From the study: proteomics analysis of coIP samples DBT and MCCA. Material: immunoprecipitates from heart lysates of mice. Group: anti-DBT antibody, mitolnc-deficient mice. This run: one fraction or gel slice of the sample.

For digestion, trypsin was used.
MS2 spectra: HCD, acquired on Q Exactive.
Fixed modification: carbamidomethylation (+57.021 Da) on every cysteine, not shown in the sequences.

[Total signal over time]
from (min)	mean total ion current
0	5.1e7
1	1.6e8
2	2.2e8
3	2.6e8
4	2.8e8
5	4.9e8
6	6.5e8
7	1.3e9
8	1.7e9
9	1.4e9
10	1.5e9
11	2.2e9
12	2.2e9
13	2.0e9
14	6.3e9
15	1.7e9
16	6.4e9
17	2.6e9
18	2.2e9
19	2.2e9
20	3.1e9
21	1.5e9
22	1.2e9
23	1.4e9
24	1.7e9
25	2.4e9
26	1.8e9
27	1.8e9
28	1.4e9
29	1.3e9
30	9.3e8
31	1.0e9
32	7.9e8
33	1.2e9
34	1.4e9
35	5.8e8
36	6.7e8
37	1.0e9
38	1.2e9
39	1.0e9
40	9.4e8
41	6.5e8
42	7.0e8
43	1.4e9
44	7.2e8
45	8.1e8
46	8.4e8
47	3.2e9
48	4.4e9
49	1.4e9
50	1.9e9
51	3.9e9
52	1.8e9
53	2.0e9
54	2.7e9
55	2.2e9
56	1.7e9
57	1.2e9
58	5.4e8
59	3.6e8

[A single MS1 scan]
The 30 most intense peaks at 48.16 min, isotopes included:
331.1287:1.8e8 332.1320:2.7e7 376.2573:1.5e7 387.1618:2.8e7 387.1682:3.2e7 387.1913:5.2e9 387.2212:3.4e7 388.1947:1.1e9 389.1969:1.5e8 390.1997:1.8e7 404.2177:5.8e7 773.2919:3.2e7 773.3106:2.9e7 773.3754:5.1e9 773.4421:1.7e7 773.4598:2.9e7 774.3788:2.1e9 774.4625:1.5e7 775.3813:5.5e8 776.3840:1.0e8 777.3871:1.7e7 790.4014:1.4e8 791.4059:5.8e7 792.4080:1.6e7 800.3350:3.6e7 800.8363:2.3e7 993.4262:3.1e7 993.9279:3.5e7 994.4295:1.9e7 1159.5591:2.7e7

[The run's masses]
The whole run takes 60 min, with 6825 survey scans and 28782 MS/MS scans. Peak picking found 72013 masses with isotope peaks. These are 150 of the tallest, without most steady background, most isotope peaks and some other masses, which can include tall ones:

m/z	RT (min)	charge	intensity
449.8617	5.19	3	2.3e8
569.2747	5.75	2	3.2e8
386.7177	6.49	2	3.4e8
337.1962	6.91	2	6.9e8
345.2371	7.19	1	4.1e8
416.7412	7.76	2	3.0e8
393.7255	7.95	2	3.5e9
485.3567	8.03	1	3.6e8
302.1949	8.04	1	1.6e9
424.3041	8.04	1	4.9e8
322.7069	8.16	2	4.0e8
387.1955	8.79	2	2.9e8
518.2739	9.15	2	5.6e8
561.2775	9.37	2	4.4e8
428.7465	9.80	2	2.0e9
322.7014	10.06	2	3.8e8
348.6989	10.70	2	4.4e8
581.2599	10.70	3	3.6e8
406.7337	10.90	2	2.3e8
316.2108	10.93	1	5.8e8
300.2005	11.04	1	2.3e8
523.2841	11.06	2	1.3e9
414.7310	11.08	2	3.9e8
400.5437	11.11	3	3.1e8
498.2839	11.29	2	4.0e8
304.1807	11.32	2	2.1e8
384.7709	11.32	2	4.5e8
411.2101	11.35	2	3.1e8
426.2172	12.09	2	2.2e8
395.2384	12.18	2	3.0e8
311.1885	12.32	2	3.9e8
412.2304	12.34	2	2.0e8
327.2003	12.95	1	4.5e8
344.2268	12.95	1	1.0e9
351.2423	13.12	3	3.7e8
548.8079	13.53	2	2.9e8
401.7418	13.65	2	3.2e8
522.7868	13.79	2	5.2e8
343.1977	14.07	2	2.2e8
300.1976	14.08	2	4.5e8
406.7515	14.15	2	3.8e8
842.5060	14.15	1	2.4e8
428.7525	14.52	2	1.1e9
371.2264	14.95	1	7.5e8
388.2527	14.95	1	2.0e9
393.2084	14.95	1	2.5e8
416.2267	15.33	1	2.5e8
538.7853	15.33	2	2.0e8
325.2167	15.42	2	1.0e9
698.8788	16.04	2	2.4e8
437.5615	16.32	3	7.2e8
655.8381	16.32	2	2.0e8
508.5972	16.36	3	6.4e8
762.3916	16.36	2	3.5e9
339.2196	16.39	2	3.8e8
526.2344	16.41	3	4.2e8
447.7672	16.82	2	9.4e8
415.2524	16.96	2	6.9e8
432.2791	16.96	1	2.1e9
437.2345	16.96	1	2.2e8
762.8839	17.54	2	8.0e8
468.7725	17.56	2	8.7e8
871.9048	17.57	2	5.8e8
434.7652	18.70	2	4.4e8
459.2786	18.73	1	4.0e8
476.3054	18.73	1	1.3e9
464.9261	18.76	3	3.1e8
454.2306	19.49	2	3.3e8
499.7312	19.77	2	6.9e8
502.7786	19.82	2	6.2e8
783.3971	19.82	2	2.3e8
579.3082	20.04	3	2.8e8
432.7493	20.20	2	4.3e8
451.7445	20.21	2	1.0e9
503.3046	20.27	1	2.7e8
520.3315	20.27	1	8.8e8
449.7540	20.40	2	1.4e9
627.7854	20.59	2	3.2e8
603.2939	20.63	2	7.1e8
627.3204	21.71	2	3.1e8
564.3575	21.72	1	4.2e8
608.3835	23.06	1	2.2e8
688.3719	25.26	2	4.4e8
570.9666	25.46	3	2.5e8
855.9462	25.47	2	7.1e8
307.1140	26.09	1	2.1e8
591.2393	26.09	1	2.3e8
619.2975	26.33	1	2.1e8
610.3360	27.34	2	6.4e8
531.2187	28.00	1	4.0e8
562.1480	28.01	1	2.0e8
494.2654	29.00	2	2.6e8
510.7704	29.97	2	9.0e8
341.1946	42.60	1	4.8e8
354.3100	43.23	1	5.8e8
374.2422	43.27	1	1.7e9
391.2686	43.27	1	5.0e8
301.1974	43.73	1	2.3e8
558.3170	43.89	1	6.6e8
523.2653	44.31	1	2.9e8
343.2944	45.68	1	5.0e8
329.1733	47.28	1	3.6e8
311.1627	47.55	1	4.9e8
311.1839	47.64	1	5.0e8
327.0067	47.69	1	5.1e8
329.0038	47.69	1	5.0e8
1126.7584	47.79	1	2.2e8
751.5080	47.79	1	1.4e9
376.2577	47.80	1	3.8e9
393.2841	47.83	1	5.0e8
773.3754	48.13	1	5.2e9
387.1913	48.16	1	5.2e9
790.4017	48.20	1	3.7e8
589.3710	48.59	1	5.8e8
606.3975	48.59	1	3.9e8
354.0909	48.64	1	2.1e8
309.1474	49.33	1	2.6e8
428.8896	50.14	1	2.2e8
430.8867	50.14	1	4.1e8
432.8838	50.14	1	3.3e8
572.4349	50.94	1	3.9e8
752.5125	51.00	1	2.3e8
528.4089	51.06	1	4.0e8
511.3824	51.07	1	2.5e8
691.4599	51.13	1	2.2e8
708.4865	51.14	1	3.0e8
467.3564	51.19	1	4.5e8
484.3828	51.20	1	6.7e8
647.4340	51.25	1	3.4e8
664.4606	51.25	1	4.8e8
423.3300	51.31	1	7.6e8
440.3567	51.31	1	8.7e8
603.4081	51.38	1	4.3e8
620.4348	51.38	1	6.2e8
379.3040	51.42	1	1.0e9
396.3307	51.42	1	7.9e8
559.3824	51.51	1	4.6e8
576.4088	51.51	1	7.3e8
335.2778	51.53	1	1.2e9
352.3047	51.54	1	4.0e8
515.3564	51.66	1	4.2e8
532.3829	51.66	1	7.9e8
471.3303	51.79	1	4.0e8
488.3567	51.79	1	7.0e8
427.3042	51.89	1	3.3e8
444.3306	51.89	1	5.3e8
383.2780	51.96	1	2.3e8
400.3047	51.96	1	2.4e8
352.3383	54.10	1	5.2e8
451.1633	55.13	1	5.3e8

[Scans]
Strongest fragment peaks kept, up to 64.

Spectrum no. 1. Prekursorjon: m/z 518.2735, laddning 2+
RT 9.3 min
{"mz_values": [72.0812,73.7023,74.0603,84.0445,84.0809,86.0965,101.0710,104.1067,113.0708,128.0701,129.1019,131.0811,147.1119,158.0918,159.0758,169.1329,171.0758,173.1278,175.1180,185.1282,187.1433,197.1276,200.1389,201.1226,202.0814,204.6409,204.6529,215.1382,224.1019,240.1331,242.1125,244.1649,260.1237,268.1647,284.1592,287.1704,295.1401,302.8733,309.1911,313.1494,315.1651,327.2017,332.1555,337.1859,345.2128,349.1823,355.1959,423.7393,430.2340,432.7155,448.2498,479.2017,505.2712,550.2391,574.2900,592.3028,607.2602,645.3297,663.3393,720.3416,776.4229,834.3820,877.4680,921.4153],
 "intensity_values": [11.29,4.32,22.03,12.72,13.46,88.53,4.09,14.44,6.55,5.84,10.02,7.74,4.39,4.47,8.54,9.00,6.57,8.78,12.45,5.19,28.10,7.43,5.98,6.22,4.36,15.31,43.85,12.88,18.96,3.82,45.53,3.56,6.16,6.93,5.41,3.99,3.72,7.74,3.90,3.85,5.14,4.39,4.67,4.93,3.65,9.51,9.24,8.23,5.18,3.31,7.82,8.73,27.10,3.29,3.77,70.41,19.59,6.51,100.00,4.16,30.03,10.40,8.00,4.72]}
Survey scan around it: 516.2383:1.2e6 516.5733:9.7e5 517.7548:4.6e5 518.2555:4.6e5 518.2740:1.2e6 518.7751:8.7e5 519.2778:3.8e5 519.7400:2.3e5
Assigned peaks: y1 +R = 175.1180 | y3 +SS = 349.1823 | y4 +V = 448.2498 | y5 +G = 505.2712 | y6 +S = 592.3028 | y7 +A = 663.3393 | y8 +L = 776.4229 | y9 +T = 877.4680 | b2 +AS = 159.0758 | b3 +T = 260.1237 | y1-NH3 = 158.0918 | y3-NH3 = 332.1555 | y6-H2O = 574.2900 | y7-H2O = 645.3297 | b3-H2O = 242.1125 | b4-H2O = 355.1959 | a2 = 131.0811 | internal-LA = 185.1282 | internal-TL-CO = 187.1433 | internal-TL-H2O = 197.1276 | internal-TL = 215.1382 | internal-ASGV = 315.1651 | immonium V = 72.0812 | immonium T = 74.0603 | immonium L/I = 86.0965
Proposed sequence: ASTLASGVSSR
Estimated probability: 99%

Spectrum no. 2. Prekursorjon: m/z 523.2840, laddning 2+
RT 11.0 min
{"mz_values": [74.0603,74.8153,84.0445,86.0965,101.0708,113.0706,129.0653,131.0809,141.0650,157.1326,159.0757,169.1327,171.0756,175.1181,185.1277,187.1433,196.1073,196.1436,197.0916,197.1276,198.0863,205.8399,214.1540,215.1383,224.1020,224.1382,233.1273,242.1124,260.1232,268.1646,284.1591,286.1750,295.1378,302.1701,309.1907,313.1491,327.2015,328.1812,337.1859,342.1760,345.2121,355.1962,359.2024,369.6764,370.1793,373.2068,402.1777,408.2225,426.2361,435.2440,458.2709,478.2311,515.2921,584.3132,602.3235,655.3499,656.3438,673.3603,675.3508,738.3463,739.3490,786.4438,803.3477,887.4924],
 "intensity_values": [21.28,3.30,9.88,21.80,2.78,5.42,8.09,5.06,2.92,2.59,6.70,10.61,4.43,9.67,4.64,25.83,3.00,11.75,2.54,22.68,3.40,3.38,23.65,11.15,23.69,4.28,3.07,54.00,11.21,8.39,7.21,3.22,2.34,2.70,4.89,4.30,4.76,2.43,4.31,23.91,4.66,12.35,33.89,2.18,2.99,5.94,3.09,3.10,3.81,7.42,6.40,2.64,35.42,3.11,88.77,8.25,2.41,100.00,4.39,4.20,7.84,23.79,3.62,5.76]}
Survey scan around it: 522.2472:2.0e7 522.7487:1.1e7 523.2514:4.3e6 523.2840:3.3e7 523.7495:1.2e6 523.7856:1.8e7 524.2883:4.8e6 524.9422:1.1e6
Assigned peaks: y1 +R = 175.1181 | y3 +PS = 359.2024 | y4 +V = 458.2709 | y5 +G = 515.2921 | y6 +S = 602.3235 | y7 +A = 673.3603 | y7(2+) = 337.1859 | y8 +L = 786.4438 | y9 +T = 887.4924 | b2 +AS = 159.0757 | b3 +T = 260.1232 | b4 +L = 373.2068 | y3-NH3 = 342.1760 | y6-H2O = 584.3132 | y7-H2O = 655.3499 | y7-H2O(2+) = 328.1812 | y9-H2O(2+) = 435.2440 | b2-H2O = 141.0650 | b3-H2O = 242.1124 | b4-H2O = 355.1962 | b5-H2O = 426.2361 | a2 = 131.0809 | a4 = 345.2121 | internal-LA-CO = 157.1326 | internal-VP-CO = 169.1327 | internal-LA = 185.1277 | internal-TL-CO = 187.1433 | internal-VP = 197.1276 | internal-TL = 215.1383 | internal-TLA-H2O = 268.1646 | internal-VPS = 284.1591 | internal-TLA = 286.1750 | internal-STL = 302.1701 | immonium T = 74.0603 | immonium L/I = 86.0965
Proposed sequence: ASTLASGVPSR
Estimated probability: 99%

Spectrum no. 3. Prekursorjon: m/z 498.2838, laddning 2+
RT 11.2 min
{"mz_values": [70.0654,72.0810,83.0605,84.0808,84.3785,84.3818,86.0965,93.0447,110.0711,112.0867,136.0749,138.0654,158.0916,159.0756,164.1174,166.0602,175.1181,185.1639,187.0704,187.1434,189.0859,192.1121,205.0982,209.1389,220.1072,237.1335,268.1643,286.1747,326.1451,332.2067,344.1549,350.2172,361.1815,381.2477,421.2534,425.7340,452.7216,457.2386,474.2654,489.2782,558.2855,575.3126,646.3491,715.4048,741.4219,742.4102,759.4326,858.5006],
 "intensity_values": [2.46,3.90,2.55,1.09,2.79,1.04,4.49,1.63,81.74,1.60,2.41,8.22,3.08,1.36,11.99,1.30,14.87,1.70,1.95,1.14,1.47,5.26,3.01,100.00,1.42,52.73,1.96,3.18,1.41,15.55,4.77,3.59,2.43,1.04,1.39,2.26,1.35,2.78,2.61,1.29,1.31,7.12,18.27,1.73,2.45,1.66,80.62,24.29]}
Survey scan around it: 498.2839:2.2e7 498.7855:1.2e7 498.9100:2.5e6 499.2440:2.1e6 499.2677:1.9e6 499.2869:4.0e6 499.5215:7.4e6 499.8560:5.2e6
Assigned peaks: y1 +R = 175.1181 | y3 +GE = 361.1815 | y4 +L = 474.2654 | y5 +T = 575.3126 | y6 +A = 646.3491 | y7 +L = 759.4326 | y8 +V = 858.5006 | b2 +HV = 237.1335 | b3 +L = 350.2172 | b4 +A = 421.2534 | y1-NH3 = 158.0916 | y3-NH3 = 344.1549 | y4-NH3 = 457.2386 | y5-NH3 = 558.2855 | y7-H2O = 741.4219 | y7-NH3 = 742.4102 | b3-H2O = 332.2067 | a2 = 209.1389 | prec-H2O(2+) = 489.2782 | internal-GE-CO = 159.0756 | internal-GE = 187.0704 | internal-LAT-H2O = 268.1643 | internal-LAT = 286.1747 | immonium V = 72.0810 | immonium L/I = 86.0965 | immonium H = 110.0711 | immonium R-NH3 = 112.0867
Proposed sequence: HVLATLGER
Estimated probability: 99%

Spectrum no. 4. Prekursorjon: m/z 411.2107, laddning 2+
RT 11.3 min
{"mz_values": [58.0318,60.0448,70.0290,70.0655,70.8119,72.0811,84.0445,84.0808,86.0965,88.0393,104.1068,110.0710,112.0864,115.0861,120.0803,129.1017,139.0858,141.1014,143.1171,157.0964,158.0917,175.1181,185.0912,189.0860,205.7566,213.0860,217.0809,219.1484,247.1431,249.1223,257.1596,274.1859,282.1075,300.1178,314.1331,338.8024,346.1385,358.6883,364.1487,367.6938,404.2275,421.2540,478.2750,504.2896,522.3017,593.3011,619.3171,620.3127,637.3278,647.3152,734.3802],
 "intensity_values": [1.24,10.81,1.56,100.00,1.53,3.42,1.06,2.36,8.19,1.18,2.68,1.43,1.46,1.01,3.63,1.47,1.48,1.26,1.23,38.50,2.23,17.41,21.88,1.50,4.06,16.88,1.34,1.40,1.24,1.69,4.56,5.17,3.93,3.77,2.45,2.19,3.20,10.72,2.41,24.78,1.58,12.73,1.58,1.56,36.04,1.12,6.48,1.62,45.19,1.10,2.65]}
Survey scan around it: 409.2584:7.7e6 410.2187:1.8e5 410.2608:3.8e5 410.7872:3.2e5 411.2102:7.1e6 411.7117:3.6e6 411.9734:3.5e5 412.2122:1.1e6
Assigned peaks: y1 +R = 175.1181 | y2 +V = 274.1859 | y3 +F = 421.2540 | y4 +T = 522.3017 | y5 +D = 637.3278 | y6 +P = 734.3802 | y6(2+) = 367.6938 | b2 +SP = 185.0912 | b3 +D = 300.1178 | y1-NH3 = 158.0917 | y2-NH3 = 257.1596 | y3-NH3 = 404.2275 | y4-H2O = 504.2896 | y5-H2O = 619.3171 | y6-H2O(2+) = 358.6883 | b3-H2O = 282.1075 | a1 = 60.0448 | a2 = 157.0964 | internal-DT-CO = 189.0860 | internal-PD = 213.0860 | internal-DT = 217.0809 | internal-FV-CO = 219.1484 | internal-FV = 247.1431 | internal-TF = 249.1223 | internal-PDT = 314.1331 | internal-DTF-H2O = 346.1385 | internal-DTF = 364.1487 | immonium P = 70.0655 | immonium V = 72.0811 | immonium D = 88.0393 | immonium R-NH3 = 112.0864 | immonium F = 120.0803
Proposed sequence: SPDTFVR
Estimated probability: 99%

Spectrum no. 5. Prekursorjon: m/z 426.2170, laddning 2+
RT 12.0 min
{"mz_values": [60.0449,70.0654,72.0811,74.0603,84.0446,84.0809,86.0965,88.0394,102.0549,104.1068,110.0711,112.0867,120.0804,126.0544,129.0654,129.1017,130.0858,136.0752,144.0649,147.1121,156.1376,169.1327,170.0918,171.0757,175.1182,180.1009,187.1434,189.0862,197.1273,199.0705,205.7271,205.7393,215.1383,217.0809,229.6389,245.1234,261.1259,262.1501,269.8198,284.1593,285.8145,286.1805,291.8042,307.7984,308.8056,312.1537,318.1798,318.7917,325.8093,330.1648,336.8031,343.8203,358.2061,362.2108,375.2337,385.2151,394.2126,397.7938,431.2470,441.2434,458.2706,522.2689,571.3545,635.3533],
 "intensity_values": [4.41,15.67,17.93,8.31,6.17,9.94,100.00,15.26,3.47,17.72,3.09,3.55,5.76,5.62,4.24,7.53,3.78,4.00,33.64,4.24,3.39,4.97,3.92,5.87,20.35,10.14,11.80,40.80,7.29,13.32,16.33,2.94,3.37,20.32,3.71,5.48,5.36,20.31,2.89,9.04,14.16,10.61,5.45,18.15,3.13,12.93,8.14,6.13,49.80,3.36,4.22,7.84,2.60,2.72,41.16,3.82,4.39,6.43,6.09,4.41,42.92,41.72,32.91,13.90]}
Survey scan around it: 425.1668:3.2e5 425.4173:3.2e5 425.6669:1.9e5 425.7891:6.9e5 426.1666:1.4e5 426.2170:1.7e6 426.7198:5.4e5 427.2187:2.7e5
Assigned peaks: y1 +R = 175.1182 | y2 +S = 262.1501 | y3 +I = 375.2337 | y4 +M(+15.99) = 522.2689 | y5 +L = 635.3533 | y5(2+) = 318.1798 | b2 +DT = 217.0809 | b3 +L = 330.1648 | y2-NH3 = 245.1234 | y3-NH3 = 358.2061 | y4-CH4SO = 458.2706 | y5-CH4SO = 571.3545 | y5-CH4SO(2+) = 286.1805 | b2-H2O = 199.0705 | b3-H2O = 312.1537 | a1 = 88.0394 | a2 = 189.0862 | internal-TL-CO = 187.1434 | internal-TL-H2O = 197.1273 | internal-TL = 215.1383 | internal-LM(+15.99) = 261.1259 | immonium S = 60.0449 | immonium T = 74.0603 | immonium L/I = 86.0965 | immonium R-NH3 = 112.0867
Proposed sequence: DTLM(+15.99)ISR
Estimated probability: 99%

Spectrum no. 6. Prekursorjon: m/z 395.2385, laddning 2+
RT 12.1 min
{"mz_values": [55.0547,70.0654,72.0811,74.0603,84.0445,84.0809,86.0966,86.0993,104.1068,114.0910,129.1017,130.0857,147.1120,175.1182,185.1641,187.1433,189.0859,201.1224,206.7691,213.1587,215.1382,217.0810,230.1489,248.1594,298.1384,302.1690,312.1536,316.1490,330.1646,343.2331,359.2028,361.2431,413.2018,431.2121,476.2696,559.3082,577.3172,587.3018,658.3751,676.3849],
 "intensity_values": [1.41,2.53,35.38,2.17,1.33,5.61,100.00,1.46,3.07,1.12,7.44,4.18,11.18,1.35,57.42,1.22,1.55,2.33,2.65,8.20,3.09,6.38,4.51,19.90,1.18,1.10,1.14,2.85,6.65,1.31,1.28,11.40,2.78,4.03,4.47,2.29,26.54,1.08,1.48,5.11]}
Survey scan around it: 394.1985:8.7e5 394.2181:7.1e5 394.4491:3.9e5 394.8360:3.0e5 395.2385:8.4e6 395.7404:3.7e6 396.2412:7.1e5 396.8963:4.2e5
Assigned peaks: y1 +K = 147.1120 | y2 +T = 248.1594 | y3 +L = 361.2431 | y4 +D = 476.2696 | y5 +T = 577.3172 | y6 +V = 676.3849 | b2 +LV = 213.1587 | y1-H2O = 129.1017 | y1-NH3 = 130.0857 | y2-H2O = 230.1489 | y3-H2O = 343.2331 | y5-H2O = 559.3082 | y6-H2O = 658.3751 | a2 = 185.1641 | internal-LT-CO = 187.1433 | internal-TD-CO = 189.0859 | internal-VT = 201.1224 | internal-LT = 215.1382 | internal-TD = 217.0810 | internal-VTD-H2O = 298.1384 | internal-TDL-H2O = 312.1536 | internal-VTD = 316.1490 | internal-TDL = 330.1646 | internal-TDLT = 431.2121 | immonium V = 72.0811 | immonium T = 74.0603 | immonium K-NH3 = 84.0809 | immonium L/I = 86.0966
Proposed sequence: LVTDLTK
Estimated probability: 99%

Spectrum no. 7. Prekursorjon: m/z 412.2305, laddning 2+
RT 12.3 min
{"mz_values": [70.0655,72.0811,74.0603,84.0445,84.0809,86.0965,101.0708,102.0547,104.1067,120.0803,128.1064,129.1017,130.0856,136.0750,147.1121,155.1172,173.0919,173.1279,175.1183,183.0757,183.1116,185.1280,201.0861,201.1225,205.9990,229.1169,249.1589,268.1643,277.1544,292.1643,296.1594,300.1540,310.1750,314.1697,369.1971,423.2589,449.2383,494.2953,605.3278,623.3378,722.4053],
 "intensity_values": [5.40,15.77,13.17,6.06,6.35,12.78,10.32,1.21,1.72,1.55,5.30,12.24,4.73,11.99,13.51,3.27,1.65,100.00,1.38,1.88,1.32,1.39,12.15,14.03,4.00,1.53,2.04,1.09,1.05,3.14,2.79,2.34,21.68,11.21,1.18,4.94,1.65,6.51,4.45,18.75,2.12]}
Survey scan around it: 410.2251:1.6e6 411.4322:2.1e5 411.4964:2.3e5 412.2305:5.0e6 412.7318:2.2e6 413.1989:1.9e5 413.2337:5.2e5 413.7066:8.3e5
Assigned peaks: y1 +K = 147.1121 | y2 +Y = 310.1750 | y3 +L = 423.2589 | y4 +A = 494.2953 | y5 +E = 623.3378 | y6 +V = 722.4053 | b2 +TV = 201.1225 | y1-H2O = 129.1017 | y1-NH3 = 130.0856 | y2-H2O = 292.1643 | y5-H2O = 605.3278 | b2-H2O = 183.1116 | a1 = 74.0603 | a2 = 173.1279 | internal-EA-CO = 173.0919 | internal-EA-H2O = 183.0757 | internal-AL = 185.1280 | internal-EA = 201.0861 | internal-VE = 229.1169 | internal-LY-CO = 249.1589 | internal-LY = 277.1544 | internal-EAL-H2O = 296.1594 | internal-VEA = 300.1540 | internal-EAL = 314.1697 | immonium V = 72.0811 | immonium E-H2O = 84.0445 | immonium K-NH3 = 84.0809 | immonium L/I = 86.0965 | immonium E = 102.0547 | immonium Y = 136.0750
Proposed sequence: TVEALYK
Estimated probability: 99%

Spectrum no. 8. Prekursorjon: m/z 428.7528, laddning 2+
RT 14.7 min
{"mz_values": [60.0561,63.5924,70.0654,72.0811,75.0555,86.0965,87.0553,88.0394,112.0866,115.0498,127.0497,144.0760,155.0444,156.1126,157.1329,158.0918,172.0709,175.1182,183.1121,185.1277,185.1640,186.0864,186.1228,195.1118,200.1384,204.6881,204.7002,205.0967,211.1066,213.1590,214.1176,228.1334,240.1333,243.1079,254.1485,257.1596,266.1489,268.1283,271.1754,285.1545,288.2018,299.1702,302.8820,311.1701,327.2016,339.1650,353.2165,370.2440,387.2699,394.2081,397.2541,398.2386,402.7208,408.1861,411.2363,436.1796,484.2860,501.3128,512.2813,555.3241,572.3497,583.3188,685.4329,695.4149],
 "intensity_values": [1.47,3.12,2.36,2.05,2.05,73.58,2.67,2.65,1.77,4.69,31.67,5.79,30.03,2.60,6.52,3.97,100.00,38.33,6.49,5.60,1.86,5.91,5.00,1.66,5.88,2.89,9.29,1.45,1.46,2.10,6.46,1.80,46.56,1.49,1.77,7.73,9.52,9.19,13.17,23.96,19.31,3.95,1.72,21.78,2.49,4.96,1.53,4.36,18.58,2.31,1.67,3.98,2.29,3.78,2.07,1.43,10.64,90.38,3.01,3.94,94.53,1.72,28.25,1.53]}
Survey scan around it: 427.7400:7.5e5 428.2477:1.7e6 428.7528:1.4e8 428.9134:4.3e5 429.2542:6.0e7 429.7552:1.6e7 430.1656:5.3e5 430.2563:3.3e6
Assigned peaks: y1 +R = 175.1182 | y2 +I = 288.2018 | y3 +V = 387.2699 | y4 +N = 501.3128 | y5 +A = 572.3497 | y6 +L = 685.4329 | b2 +GN = 172.0709 | b3 +L = 285.1545 | y1-NH3 = 158.0918 | y2-NH3 = 271.1754 | y3-NH3 = 370.2440 | y4-NH3 = 484.2860 | y5-NH3 = 555.3241 | b2-NH3 = 155.0444 | b3-NH3 = 268.1283 | b4-NH3 = 339.1650 | a2 = 144.0760 | a3 = 257.1596 | internal-LA-CO = 157.1329 | internal-LA = 185.1277 | internal-VI-CO = 185.1640 | internal-AN = 186.0864 | internal-NV-CO = 186.1228 | internal-NL-CO = 200.1384 | internal-VI = 213.1590 | internal-NV = 214.1176 | internal-NL = 228.1334 | internal-NLA = 299.1702 | internal-NVI = 327.2016 | internal-LANV = 398.2386 | immonium V = 72.0811 | immonium L/I = 86.0965 | immonium N = 87.0553 | immonium R-NH3 = 112.0866
Proposed sequence: GNLANVIR
Estimated probability: 99%

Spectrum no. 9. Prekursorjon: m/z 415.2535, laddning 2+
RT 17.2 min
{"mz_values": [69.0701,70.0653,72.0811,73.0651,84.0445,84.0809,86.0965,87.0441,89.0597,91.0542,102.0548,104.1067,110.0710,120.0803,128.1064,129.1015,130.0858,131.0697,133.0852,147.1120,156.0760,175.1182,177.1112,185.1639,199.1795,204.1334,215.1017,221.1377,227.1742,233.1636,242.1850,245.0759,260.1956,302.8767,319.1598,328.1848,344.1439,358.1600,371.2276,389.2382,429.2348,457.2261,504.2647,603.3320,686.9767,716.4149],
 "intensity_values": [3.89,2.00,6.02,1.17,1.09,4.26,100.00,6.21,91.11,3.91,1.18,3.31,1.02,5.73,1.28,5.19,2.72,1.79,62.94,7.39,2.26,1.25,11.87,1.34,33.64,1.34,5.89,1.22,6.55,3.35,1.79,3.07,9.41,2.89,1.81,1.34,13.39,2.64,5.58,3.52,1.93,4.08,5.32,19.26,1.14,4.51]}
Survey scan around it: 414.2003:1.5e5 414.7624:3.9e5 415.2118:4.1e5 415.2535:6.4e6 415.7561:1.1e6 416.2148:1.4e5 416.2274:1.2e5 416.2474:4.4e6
Assigned peaks: y1 +K = 147.1120 | y2 +L = 260.1956 | y3 +E = 389.2382 | y4 +D = 504.2647 | y5 +V = 603.3320 | y6 +I = 716.4149 | b2 +II = 227.1742 | y1-H2O = 129.1015 | y1-NH3 = 130.0858 | y2-H2O = 242.1850 | y3-H2O = 371.2276 | a2 = 199.1795 | internal-VD = 215.1017 | internal-DE = 245.0759 | internal-IVD = 328.1848 | internal-VDE = 344.1439 | internal-DEL = 358.1600 | internal-IVDE = 457.2261 | immonium V = 72.0811 | immonium E-H2O = 84.0445 | immonium K-NH3 = 84.0809 | immonium L/I = 86.0965 | immonium E = 102.0548
Proposed sequence: IIVDELK
Estimated probability: 99%

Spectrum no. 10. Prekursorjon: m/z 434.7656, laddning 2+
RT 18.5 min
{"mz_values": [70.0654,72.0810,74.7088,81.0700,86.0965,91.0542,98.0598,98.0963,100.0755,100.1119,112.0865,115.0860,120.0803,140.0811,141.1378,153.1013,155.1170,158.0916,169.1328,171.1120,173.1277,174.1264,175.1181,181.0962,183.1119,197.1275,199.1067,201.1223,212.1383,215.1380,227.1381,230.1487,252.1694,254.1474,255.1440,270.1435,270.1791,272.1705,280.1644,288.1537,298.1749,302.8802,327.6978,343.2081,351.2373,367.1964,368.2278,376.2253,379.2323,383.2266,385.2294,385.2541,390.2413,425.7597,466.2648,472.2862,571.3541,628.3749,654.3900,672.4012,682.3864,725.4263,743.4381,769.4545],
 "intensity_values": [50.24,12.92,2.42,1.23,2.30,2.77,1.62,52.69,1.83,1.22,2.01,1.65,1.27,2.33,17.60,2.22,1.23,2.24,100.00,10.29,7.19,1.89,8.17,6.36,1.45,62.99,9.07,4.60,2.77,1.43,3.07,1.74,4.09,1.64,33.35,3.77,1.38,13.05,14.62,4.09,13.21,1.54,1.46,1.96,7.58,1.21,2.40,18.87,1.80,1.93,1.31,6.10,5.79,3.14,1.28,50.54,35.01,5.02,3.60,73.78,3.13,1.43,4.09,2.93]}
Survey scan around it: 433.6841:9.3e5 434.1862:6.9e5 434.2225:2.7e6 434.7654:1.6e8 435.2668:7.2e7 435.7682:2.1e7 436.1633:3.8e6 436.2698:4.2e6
Assigned peaks: y1 +R = 175.1181 | y2 +P = 272.1705 | y3 +L = 385.2541 | y4 +S = 472.2862 | y5 +V = 571.3541 | y6 +T = 672.4012 | y7 +A = 743.4381 | b2 +(+26.02)-VA = 197.1275 | b3 +T = 298.1749 | y1-NH3 = 158.0916 | y2-NH3 = 255.1440 | y3-NH3 = 368.2278 | y6-H2O = 654.3900 | y6-H2O(2+) = 327.6978 | y7-H2O = 725.4263 | b3-H2O = 280.1644 | b4-H2O = 379.2323 | b5-H2O = 466.2648 | a1 = 98.0963 | a2 = 169.1328 | a3 = 270.1791 | prec-H2O(2+) = 425.7597 | internal-TV-CO = 173.1277 | internal-TV-H2O = 183.1119 | internal-TV = 201.1223 | internal-TVS-H2O = 270.1435 | internal-TVS = 288.1537 | immonium P = 70.0654 | immonium V = 72.0810 | immonium L/I = 86.0965 | immonium R-NH3 = 112.0865
Proposed sequence: (+26.02)-VATVSLPR
Estimated probability: 85%
Not ruled out: something unlisted (15%)

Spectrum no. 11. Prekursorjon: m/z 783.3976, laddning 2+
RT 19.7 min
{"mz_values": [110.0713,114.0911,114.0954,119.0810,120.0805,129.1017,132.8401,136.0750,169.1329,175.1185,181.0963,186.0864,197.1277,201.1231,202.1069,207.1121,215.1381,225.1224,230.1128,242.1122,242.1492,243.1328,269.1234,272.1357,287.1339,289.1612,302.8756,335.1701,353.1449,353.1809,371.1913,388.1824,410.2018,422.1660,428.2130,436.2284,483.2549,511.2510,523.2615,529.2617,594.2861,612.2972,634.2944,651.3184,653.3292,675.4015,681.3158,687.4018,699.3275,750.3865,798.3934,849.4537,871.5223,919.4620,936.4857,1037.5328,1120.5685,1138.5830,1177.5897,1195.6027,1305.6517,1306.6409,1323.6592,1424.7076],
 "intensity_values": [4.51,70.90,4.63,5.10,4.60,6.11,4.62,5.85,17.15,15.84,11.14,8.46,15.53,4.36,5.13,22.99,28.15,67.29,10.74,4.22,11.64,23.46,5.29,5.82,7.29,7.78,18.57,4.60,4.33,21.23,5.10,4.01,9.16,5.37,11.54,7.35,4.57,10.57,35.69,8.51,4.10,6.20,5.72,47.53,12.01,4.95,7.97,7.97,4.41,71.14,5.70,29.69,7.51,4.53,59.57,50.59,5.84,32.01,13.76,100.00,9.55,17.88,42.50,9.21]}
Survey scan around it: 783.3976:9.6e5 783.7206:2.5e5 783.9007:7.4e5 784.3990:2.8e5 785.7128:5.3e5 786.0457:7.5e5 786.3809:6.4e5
Assigned peaks: y1 +R = 175.1185 | y2 +N = 289.1612 | y3 +F = 436.2284 | y4 +S = 523.2615 | y5 +Q = 651.3184 | y6 +V = 750.3865 | y7 +V = 849.4537 | y8 +S = 936.4857 | y9 +T = 1037.5328 | y10 +T = 1138.5830 | y11 +G = 1195.6027 | y12 +Q = 1323.6592 | y13 +T = 1424.7076 | b2 +(+42.01)-VT = 243.1328 | b3 +Q = 371.1913 | b4 +G = 428.2130 | b5 +T = 529.2617 | y2-NH3 = 272.1357 | y5-NH3 = 634.2944 | y8-NH3 = 919.4620 | y10-H2O = 1120.5685 | y11-H2O = 1177.5897 | y12-H2O = 1305.6517 | y12-NH3 = 1306.6409 | y12-H2O(2+) = 653.3292 | b2-H2O = 225.1224 | b3-H2O = 353.1809 | b4-H2O = 410.2018 | b5-H2O = 511.2510 | b6-H2O = 612.2972 | b7-H2O = 699.3275 | b8-H2O = 798.3934 | a1 = 114.0911 | a2 = 215.1381 | internal-QG = 186.0864 | internal-TQ = 230.1128 | internal-TQG-H2O = 269.1234 | internal-TQG = 287.1339 | internal-TQGT = 388.1824 | immonium F = 120.0805
Proposed sequence: (+42.01)-VTQGTTSVVQSFNR
Estimated probability: 80%
Not ruled out: something unlisted (20%)

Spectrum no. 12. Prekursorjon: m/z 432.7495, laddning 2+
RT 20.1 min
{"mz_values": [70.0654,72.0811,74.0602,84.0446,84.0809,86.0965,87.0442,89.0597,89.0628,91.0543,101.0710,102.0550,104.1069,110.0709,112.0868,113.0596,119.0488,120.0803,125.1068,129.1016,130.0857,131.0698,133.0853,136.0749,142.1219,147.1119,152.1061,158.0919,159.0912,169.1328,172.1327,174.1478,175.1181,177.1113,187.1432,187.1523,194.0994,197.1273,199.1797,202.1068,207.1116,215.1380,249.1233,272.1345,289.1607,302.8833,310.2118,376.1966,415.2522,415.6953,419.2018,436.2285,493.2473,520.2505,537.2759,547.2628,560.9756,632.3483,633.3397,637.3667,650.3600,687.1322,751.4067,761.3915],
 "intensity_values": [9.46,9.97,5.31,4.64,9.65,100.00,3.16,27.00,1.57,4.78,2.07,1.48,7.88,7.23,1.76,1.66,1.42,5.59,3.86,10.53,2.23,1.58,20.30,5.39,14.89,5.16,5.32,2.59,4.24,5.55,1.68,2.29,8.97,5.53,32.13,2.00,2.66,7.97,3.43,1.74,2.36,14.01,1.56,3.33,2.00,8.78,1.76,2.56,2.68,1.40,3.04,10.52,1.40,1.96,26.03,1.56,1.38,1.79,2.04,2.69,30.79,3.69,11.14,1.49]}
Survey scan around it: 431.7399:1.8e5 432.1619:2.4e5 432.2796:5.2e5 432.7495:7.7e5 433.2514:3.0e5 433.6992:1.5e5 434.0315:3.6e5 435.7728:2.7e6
Assigned peaks: y1 +R = 175.1181 | y2 +N = 289.1607 | y3 +F = 436.2285 | y4 +T = 537.2759 | y5 +L = 650.3600 | y6 +T = 751.4067 | b2 +LT = 215.1380 | y1-NH3 = 158.0919 | y2-NH3 = 272.1345 | y3-NH3 = 419.2018 | y4-NH3 = 520.2505 | y5-H2O = 632.3483 | b2-H2O = 197.1273 | b3-H2O = 310.2118 | a2 = 187.1432 | internal-TF = 249.1233 | immonium T = 74.0602 | immonium L/I = 86.0965 | immonium R-NH3 = 112.0868 | immonium F = 120.0803
Proposed sequence: LTLTFNR
Estimated probability: 99%

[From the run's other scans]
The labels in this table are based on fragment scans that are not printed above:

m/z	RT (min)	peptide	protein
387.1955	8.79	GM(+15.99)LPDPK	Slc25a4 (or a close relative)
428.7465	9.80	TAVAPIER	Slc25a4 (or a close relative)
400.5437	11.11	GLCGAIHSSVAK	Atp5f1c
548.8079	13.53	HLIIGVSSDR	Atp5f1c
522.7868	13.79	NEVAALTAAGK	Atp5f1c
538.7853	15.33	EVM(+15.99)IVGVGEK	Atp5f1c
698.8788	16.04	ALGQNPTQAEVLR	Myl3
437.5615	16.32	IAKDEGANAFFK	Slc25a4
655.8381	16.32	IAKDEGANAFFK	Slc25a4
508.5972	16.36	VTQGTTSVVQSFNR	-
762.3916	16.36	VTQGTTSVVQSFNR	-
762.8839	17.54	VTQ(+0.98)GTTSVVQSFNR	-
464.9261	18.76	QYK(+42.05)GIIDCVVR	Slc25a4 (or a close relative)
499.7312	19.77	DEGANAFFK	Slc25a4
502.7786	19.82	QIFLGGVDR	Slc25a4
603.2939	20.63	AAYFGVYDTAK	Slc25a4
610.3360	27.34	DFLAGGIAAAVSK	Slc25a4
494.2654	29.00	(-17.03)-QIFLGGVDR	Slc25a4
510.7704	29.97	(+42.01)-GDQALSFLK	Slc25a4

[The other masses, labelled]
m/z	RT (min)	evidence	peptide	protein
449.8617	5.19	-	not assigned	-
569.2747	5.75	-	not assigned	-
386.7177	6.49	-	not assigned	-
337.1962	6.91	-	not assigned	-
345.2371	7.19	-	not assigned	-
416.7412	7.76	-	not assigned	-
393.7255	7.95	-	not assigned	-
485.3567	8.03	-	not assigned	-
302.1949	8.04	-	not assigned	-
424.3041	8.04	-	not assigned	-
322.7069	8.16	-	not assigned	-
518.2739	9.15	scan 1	ASTLASGVSSR	-
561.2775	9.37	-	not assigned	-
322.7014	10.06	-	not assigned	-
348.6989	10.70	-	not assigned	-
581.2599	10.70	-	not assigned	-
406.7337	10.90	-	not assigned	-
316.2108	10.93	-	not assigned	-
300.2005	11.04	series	likely an ethoxylated polymer, one of a series with steps of C2H4O	-
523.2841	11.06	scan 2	ASTLASGVPSR	-
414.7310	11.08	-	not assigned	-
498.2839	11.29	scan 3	HVLATLGER	Myl3
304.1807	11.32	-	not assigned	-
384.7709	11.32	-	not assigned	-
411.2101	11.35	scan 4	SPDTFVR	Etfa
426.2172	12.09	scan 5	DTLM(+15.99)ISR	-
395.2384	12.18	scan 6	LVTDLTK	ALB of Bos taurus, a contaminant
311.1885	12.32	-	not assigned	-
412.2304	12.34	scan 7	TVEALYK	Slc25a3
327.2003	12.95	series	likely an ethoxylated polymer, one of a series with steps of C2H4O	-
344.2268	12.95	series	likely an ethoxylated polymer, one of a series with steps of C2H4O	-
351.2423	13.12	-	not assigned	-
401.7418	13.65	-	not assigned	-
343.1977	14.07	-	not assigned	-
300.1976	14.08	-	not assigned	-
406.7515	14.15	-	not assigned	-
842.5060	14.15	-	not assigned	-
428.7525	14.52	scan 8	GNLANVIR	Slc25a4 (or a close relative)
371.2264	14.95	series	likely an ethoxylated polymer, one of a series with steps of C2H4O	-
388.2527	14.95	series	likely an ethoxylated polymer, one of a series with steps of C2H4O	-
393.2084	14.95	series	likely an ethoxylated polymer, one of a series with steps of C2H4O	-
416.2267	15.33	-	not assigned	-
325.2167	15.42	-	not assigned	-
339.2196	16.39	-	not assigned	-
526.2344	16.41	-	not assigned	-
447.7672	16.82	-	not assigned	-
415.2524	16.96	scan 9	IIVDELK	Rack1 (or a close relative)
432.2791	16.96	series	likely an ethoxylated polymer, one of a series with steps of C2H4O	-
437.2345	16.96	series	likely an ethoxylated polymer, one of a series with steps of C2H4O	-
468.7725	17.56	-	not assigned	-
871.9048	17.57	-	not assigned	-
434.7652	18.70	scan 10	(+26.02)-VATVSLPR	Trypsin (P00761) of Sus scrofa, a contaminant
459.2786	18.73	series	likely an ethoxylated polymer, one of a series with steps of C2H4O	-
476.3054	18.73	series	likely an ethoxylated polymer, one of a series with steps of C2H4O	-
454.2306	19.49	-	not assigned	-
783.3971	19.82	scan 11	(+42.01)-VTQGTTSVVQSFNR (uncertain)	-
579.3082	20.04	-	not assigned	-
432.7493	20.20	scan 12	LTLTFNR	Atp5f1c
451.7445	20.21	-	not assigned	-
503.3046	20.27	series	likely an ethoxylated polymer, one of a series with steps of C2H4O	-
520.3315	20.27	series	likely an ethoxylated polymer, one of a series with steps of C2H4O	-
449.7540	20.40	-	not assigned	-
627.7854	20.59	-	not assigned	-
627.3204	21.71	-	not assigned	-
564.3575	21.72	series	likely an ethoxylated polymer, one of a series with steps of C2H4O	-
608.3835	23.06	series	likely an ethoxylated polymer, one of a series with steps of C2H4O	-
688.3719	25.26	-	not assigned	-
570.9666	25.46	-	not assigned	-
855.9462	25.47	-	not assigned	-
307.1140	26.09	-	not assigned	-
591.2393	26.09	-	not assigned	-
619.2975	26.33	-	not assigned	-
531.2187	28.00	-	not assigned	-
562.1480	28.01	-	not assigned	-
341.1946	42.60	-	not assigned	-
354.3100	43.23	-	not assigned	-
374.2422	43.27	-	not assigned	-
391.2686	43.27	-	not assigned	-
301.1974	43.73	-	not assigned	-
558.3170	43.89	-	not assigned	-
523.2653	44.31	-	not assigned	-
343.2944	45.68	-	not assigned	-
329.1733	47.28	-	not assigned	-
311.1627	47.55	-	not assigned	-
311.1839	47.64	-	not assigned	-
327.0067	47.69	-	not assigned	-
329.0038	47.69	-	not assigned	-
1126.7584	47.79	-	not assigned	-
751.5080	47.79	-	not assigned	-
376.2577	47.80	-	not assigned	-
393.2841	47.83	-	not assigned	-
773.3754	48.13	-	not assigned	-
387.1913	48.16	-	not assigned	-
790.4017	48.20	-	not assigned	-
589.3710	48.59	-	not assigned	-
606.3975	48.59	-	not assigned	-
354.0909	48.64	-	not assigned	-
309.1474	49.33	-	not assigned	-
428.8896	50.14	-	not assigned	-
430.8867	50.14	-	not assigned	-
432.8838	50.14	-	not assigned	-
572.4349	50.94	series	likely an ethoxylated polymer, one of a series with steps of C2H4O	-
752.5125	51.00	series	likely an ethoxylated polymer, one of a series with steps of C2H4O	-
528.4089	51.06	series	likely an ethoxylated polymer, one of a series with steps of C2H4O	-
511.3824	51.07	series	likely an ethoxylated polymer, one of a series with steps of C2H4O	-
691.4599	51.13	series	likely an ethoxylated polymer, one of a series with steps of C2H4O	-
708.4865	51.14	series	likely an ethoxylated polymer, one of a series with steps of C2H4O	-
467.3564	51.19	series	likely an ethoxylated polymer, one of a series with steps of C2H4O	-
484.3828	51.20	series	likely an ethoxylated polymer, one of a series with steps of C2H4O	-
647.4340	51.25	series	likely an ethoxylated polymer, one of a series with steps of C2H4O	-
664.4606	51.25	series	likely an ethoxylated polymer, one of a series with steps of C2H4O	-
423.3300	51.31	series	likely an ethoxylated polymer, one of a series with steps of C2H4O	-
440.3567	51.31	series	likely an ethoxylated polymer, one of a series with steps of C2H4O	-
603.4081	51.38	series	likely an ethoxylated polymer, one of a series with steps of C2H4O	-
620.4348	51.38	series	likely an ethoxylated polymer, one of a series with steps of C2H4O	-
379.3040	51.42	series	likely an ethoxylated polymer, one of a series with steps of C2H4O	-
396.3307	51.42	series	likely an ethoxylated polymer, one of a series with steps of C2H4O	-
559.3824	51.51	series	likely an ethoxylated polymer, one of a series with steps of C2H4O	-
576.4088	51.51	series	likely an ethoxylated polymer, one of a series with steps of C2H4O	-
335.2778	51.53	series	likely an ethoxylated polymer, one of a series with steps of C2H4O	-
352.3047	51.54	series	likely an ethoxylated polymer, one of a series with steps of C2H4O	-
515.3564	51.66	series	likely an ethoxylated polymer, one of a series with steps of C2H4O	-
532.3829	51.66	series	likely an ethoxylated polymer, one of a series with steps of C2H4O	-
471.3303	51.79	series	likely an ethoxylated polymer, one of a series with steps of C2H4O	-
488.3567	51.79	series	likely an ethoxylated polymer, one of a series with steps of C2H4O	-
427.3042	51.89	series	likely an ethoxylated polymer, one of a series with steps of C2H4O	-
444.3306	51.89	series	likely an ethoxylated polymer, one of a series with steps of C2H4O	-
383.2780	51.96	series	likely an ethoxylated polymer, one of a series with steps of C2H4O	-
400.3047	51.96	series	likely an ethoxylated polymer, one of a series with steps of C2H4O	-
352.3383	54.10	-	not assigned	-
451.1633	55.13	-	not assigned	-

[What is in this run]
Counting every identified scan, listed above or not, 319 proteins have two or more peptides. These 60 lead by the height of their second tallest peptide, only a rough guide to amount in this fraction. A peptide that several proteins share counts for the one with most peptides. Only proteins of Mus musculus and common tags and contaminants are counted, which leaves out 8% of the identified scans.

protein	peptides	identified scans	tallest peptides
ADP/ATP translocase 1 (Slc25a4, P48962)	38	223	2.0e9 1.5e9 1.1e9
ATP synthase F(1) complex subunit gamma, mitochondrial (Atp5f1c, Q91VR2)	20	73	5.2e8 4.3e8 3.1e8
Myosin light chain 3 (Myl3, P09542)	17	58	4.0e8 2.4e8 1.7e8
Albumin (ALB, P02769, Bos taurus), a common contaminant	51	115	3.0e8 2.3e8 1.9e8
Electron transfer flavoprotein subunit alpha, mitochondrial (Etfa, Q99LC5)	21	70	3.1e8 1.6e8 1.5e8
Solute carrier family 25 member 3 (Slc25a3, Q8VEM8)	16	56	2.0e8 1.6e8 1.0e8
Keratin, type I cytoskeletal 10 (KRT10, P13645, Homo sapiens), a common contaminant	31	64	1.5e8 1.1e8 9.8e7
Cytochrome b-c1 complex subunit Rieske, mitochondrial (Uqcrfs1, Q9CR68)	12	36	1.3e8 1.0e8 8.9e7
Lipoamide acyltransferase component of branched-chain alpha-keto acid dehydrogenase complex, mitochondrial (Dbt, P53395)	27	109	1.1e8 9.9e7 9.6e7
Keratin, type II cytoskeletal 1 (KRT1, P04264, Homo sapiens), a common contaminant	44	101	1.0e8 9.5e7 9.2e7
Glyceraldehyde-3-phosphate dehydrogenase (Gapdh, P16858)	19	55	1.2e8 9.3e7 6.2e7
Enoyl-CoA delta isomerase 1, mitochondrial (Eci1, P42125)	16	59	1.4e8 8.6e7 7.8e7
Immunoglobulin G-binding protein G (spg, P06654, Streptococcus sp.), a common contaminant	13	37	2.0e8 7.6e7 5.7e7
Trypsin (P00761, Sus scrofa), a common contaminant	5	66	5.8e9 7.4e7 1.4e7
ADP/ATP translocase 2 (Slc25a5, P51881)	10	22	9.8e7 7.4e7 6.7e7
Electron transfer flavoprotein subunit beta (Etfb, Q9DCW4)	16	39	8.4e7 6.1e7 5.7e7
3-hydroxyacyl-CoA dehydrogenase type-2 (Hsd17b10, O08756)	15	47	1.6e8 5.8e7 4.4e7
ATP synthase peripheral stalk subunit b, mitochondrial (Atp5pb, Q9CQQ7)	17	37	1.6e8 5.8e7 4.0e7
Keratin, type I cytoskeletal 9 (KRT9, P35527, Homo sapiens), a common contaminant	23	43	1.9e8 5.7e7 2.5e7
Keratin, type II cytoskeletal 2 epidermal (KRT2, P35908, Homo sapiens), a common contaminant	30	43	5.4e7 5.3e7 5.3e7
Mitochondrial carnitine/acylcarnitine carrier protein (Slc25a20, Q9Z2Z6)	18	24	4.8e7 4.8e7 4.7e7
Glutamine amidotransferase-like class 1 domain-containing protein 3, mitochondrial (Gatd3, Q9D172)	7	11	4.8e7 4.2e7 2.9e7
Succinate--CoA ligase [ADP/GDP-forming] subunit alpha, mitochondrial (Suclg1, Q9WUM5)	11	37	4.4e7 4.0e7 3.6e7
Heat shock protein beta-1 (Hspb1, P14602)	17	32	3.7e7 3.6e7 3.2e7
D-beta-hydroxybutyrate dehydrogenase, mitochondrial (Bdh1, Q80XN0)	15	33	4.2e7 3.4e7 1.8e7
Complement C1q subcomponent subunit B (C1qb, P14106)	5	7	7.8e7 3.4e7 3.3e7
Mitochondrial 2-oxoglutarate/malate carrier protein (Slc25a11, Q9CR62)	19	48	7.9e7 3.2e7 3.1e7
Igk protein (Igk, Q58EU8)	18	40	3.5e7 3.2e7 3.1e7
MICOS complex subunit Mic19 (Chchd3, Q9CRB9)	11	12	3.4e7 2.8e7 1.0e7
Tropomyosin alpha-1 chain (Tpm1, P58771)	25	36	7.3e7 2.5e7 1.9e7
Troponin I, cardiac muscle (Tnni3, P48787)	14	22	3.6e7 2.5e7 2.5e7
Protein NipSnap homolog 2 (Nipsnap2, O55126)	10	22	3.4e7 2.5e7 6.8e6
L-lactate dehydrogenase B chain (Ldhb, P16125)	10	17	3.0e7 2.3e7 1.9e7
GTP-binding nuclear protein Ran (Ran, P62827)	7	14	5.8e7 2.3e7 2.3e7
Myozenin-2 (Myoz2, Q9JJW5)	13	21	4.0e7 2.1e7 1.4e7
Prohibitin-2 (Phb2, O35129)	14	22	2.1e7 1.9e7 1.4e7
Small ribosomal subunit protein eS4 (Rps4x, P62702)	13	17	3.6e7 1.9e7 1.6e7
Alpha-crystallin B chain (Cryab, P23927)	10	17	6.2e7 1.8e7 1.6e7
Small ribosomal subunit protein mS34 (Mrps34, Q9JIK9)	10	12	2.2e7 1.8e7 1.2e7
Malate dehydrogenase, mitochondrial (Mdh2, P08249)	12	18	2.5e7 1.7e7 1.1e7
L-lactate dehydrogenase A chain (Ldha, P06151)	10	15	1.7e7 1.7e7 6.1e6
Non-selective voltage-gated ion channel VDAC2 (Vdac2, Q60930)	7	8	1.9e7 1.7e7 4.8e6
trypsin (Try10, Q792Z1)	2	7	1.9e7 1.7e7
Small ribosomal subunit protein uS3 (Rps3, P62908)	17	22	2.2e7 1.6e7 1.4e7
Four and a half LIM domains protein 2 (Fhl2, O70433)	11	12	2.5e7 1.6e7 4.0e6
Ras-related protein Rab-11B (Rab11b, P46638)	9	11	1.9e7 1.6e7 1.5e7
Complement C1q subcomponent subunit C (C1qc, Q02105)	8	19	4.7e7 1.5e7 1.1e7
Small ribosomal subunit protein uS4 (Rps9, Q6ZWN5)	11	15	1.8e7 1.5e7 1.1e7
Heterogeneous nuclear ribonucleoproteins A2/B1 (Hnrnpa2b1, O88569)	13	21	2.1e7 1.4e7 1.0e7
Complement C1q subcomponent subunit A (C1qa, P98086)	6	18	2.0e7 1.4e7 5.2e6
Large ribosomal subunit protein eL13 (Rpl13, P47963)	10	14	1.6e7 1.4e7 1.1e7
Small ribosomal subunit protein mS26 (Mrps26, Q80ZS3)	9	12	1.4e7 1.3e7 6.0e6
Enoyl-CoA hydratase, mitochondrial (Echs1, Q8BH95)	11	16	3.1e7 1.2e7 9.4e6
Ubiquinone biosynthesis O-methyltransferase, mitochondrial (Coq3, Q8BMS4)	8	15	1.7e7 1.2e7 9.2e6
Large ribosomal subunit protein eL19 (Rpl19, P84099)	6	7	1.5e7 1.2e7 3.5e6
ATP synthase F(1) complex subunit alpha, mitochondrial (Atp5f1a, Q03265)	14	17	1.1e7 1.1e7 8.8e6
Prohibitin 1 (Phb1, P67778)	13	17	1.3e7 1.1e7 9.6e6
Triosephosphate isomerase (Tpi1, P17751)	11	17	1.4e7 1.1e7 9.2e6
Non-selective voltage-gated ion channel VDAC1 (Vdac1, Q60932)	11	16	1.9e7 1.1e7 8.9e6
Hydroxyacyl-coenzyme A dehydrogenase, mitochondrial (Hadh, Q61425)	11	16	1.1e7 1.1e7 9.2e6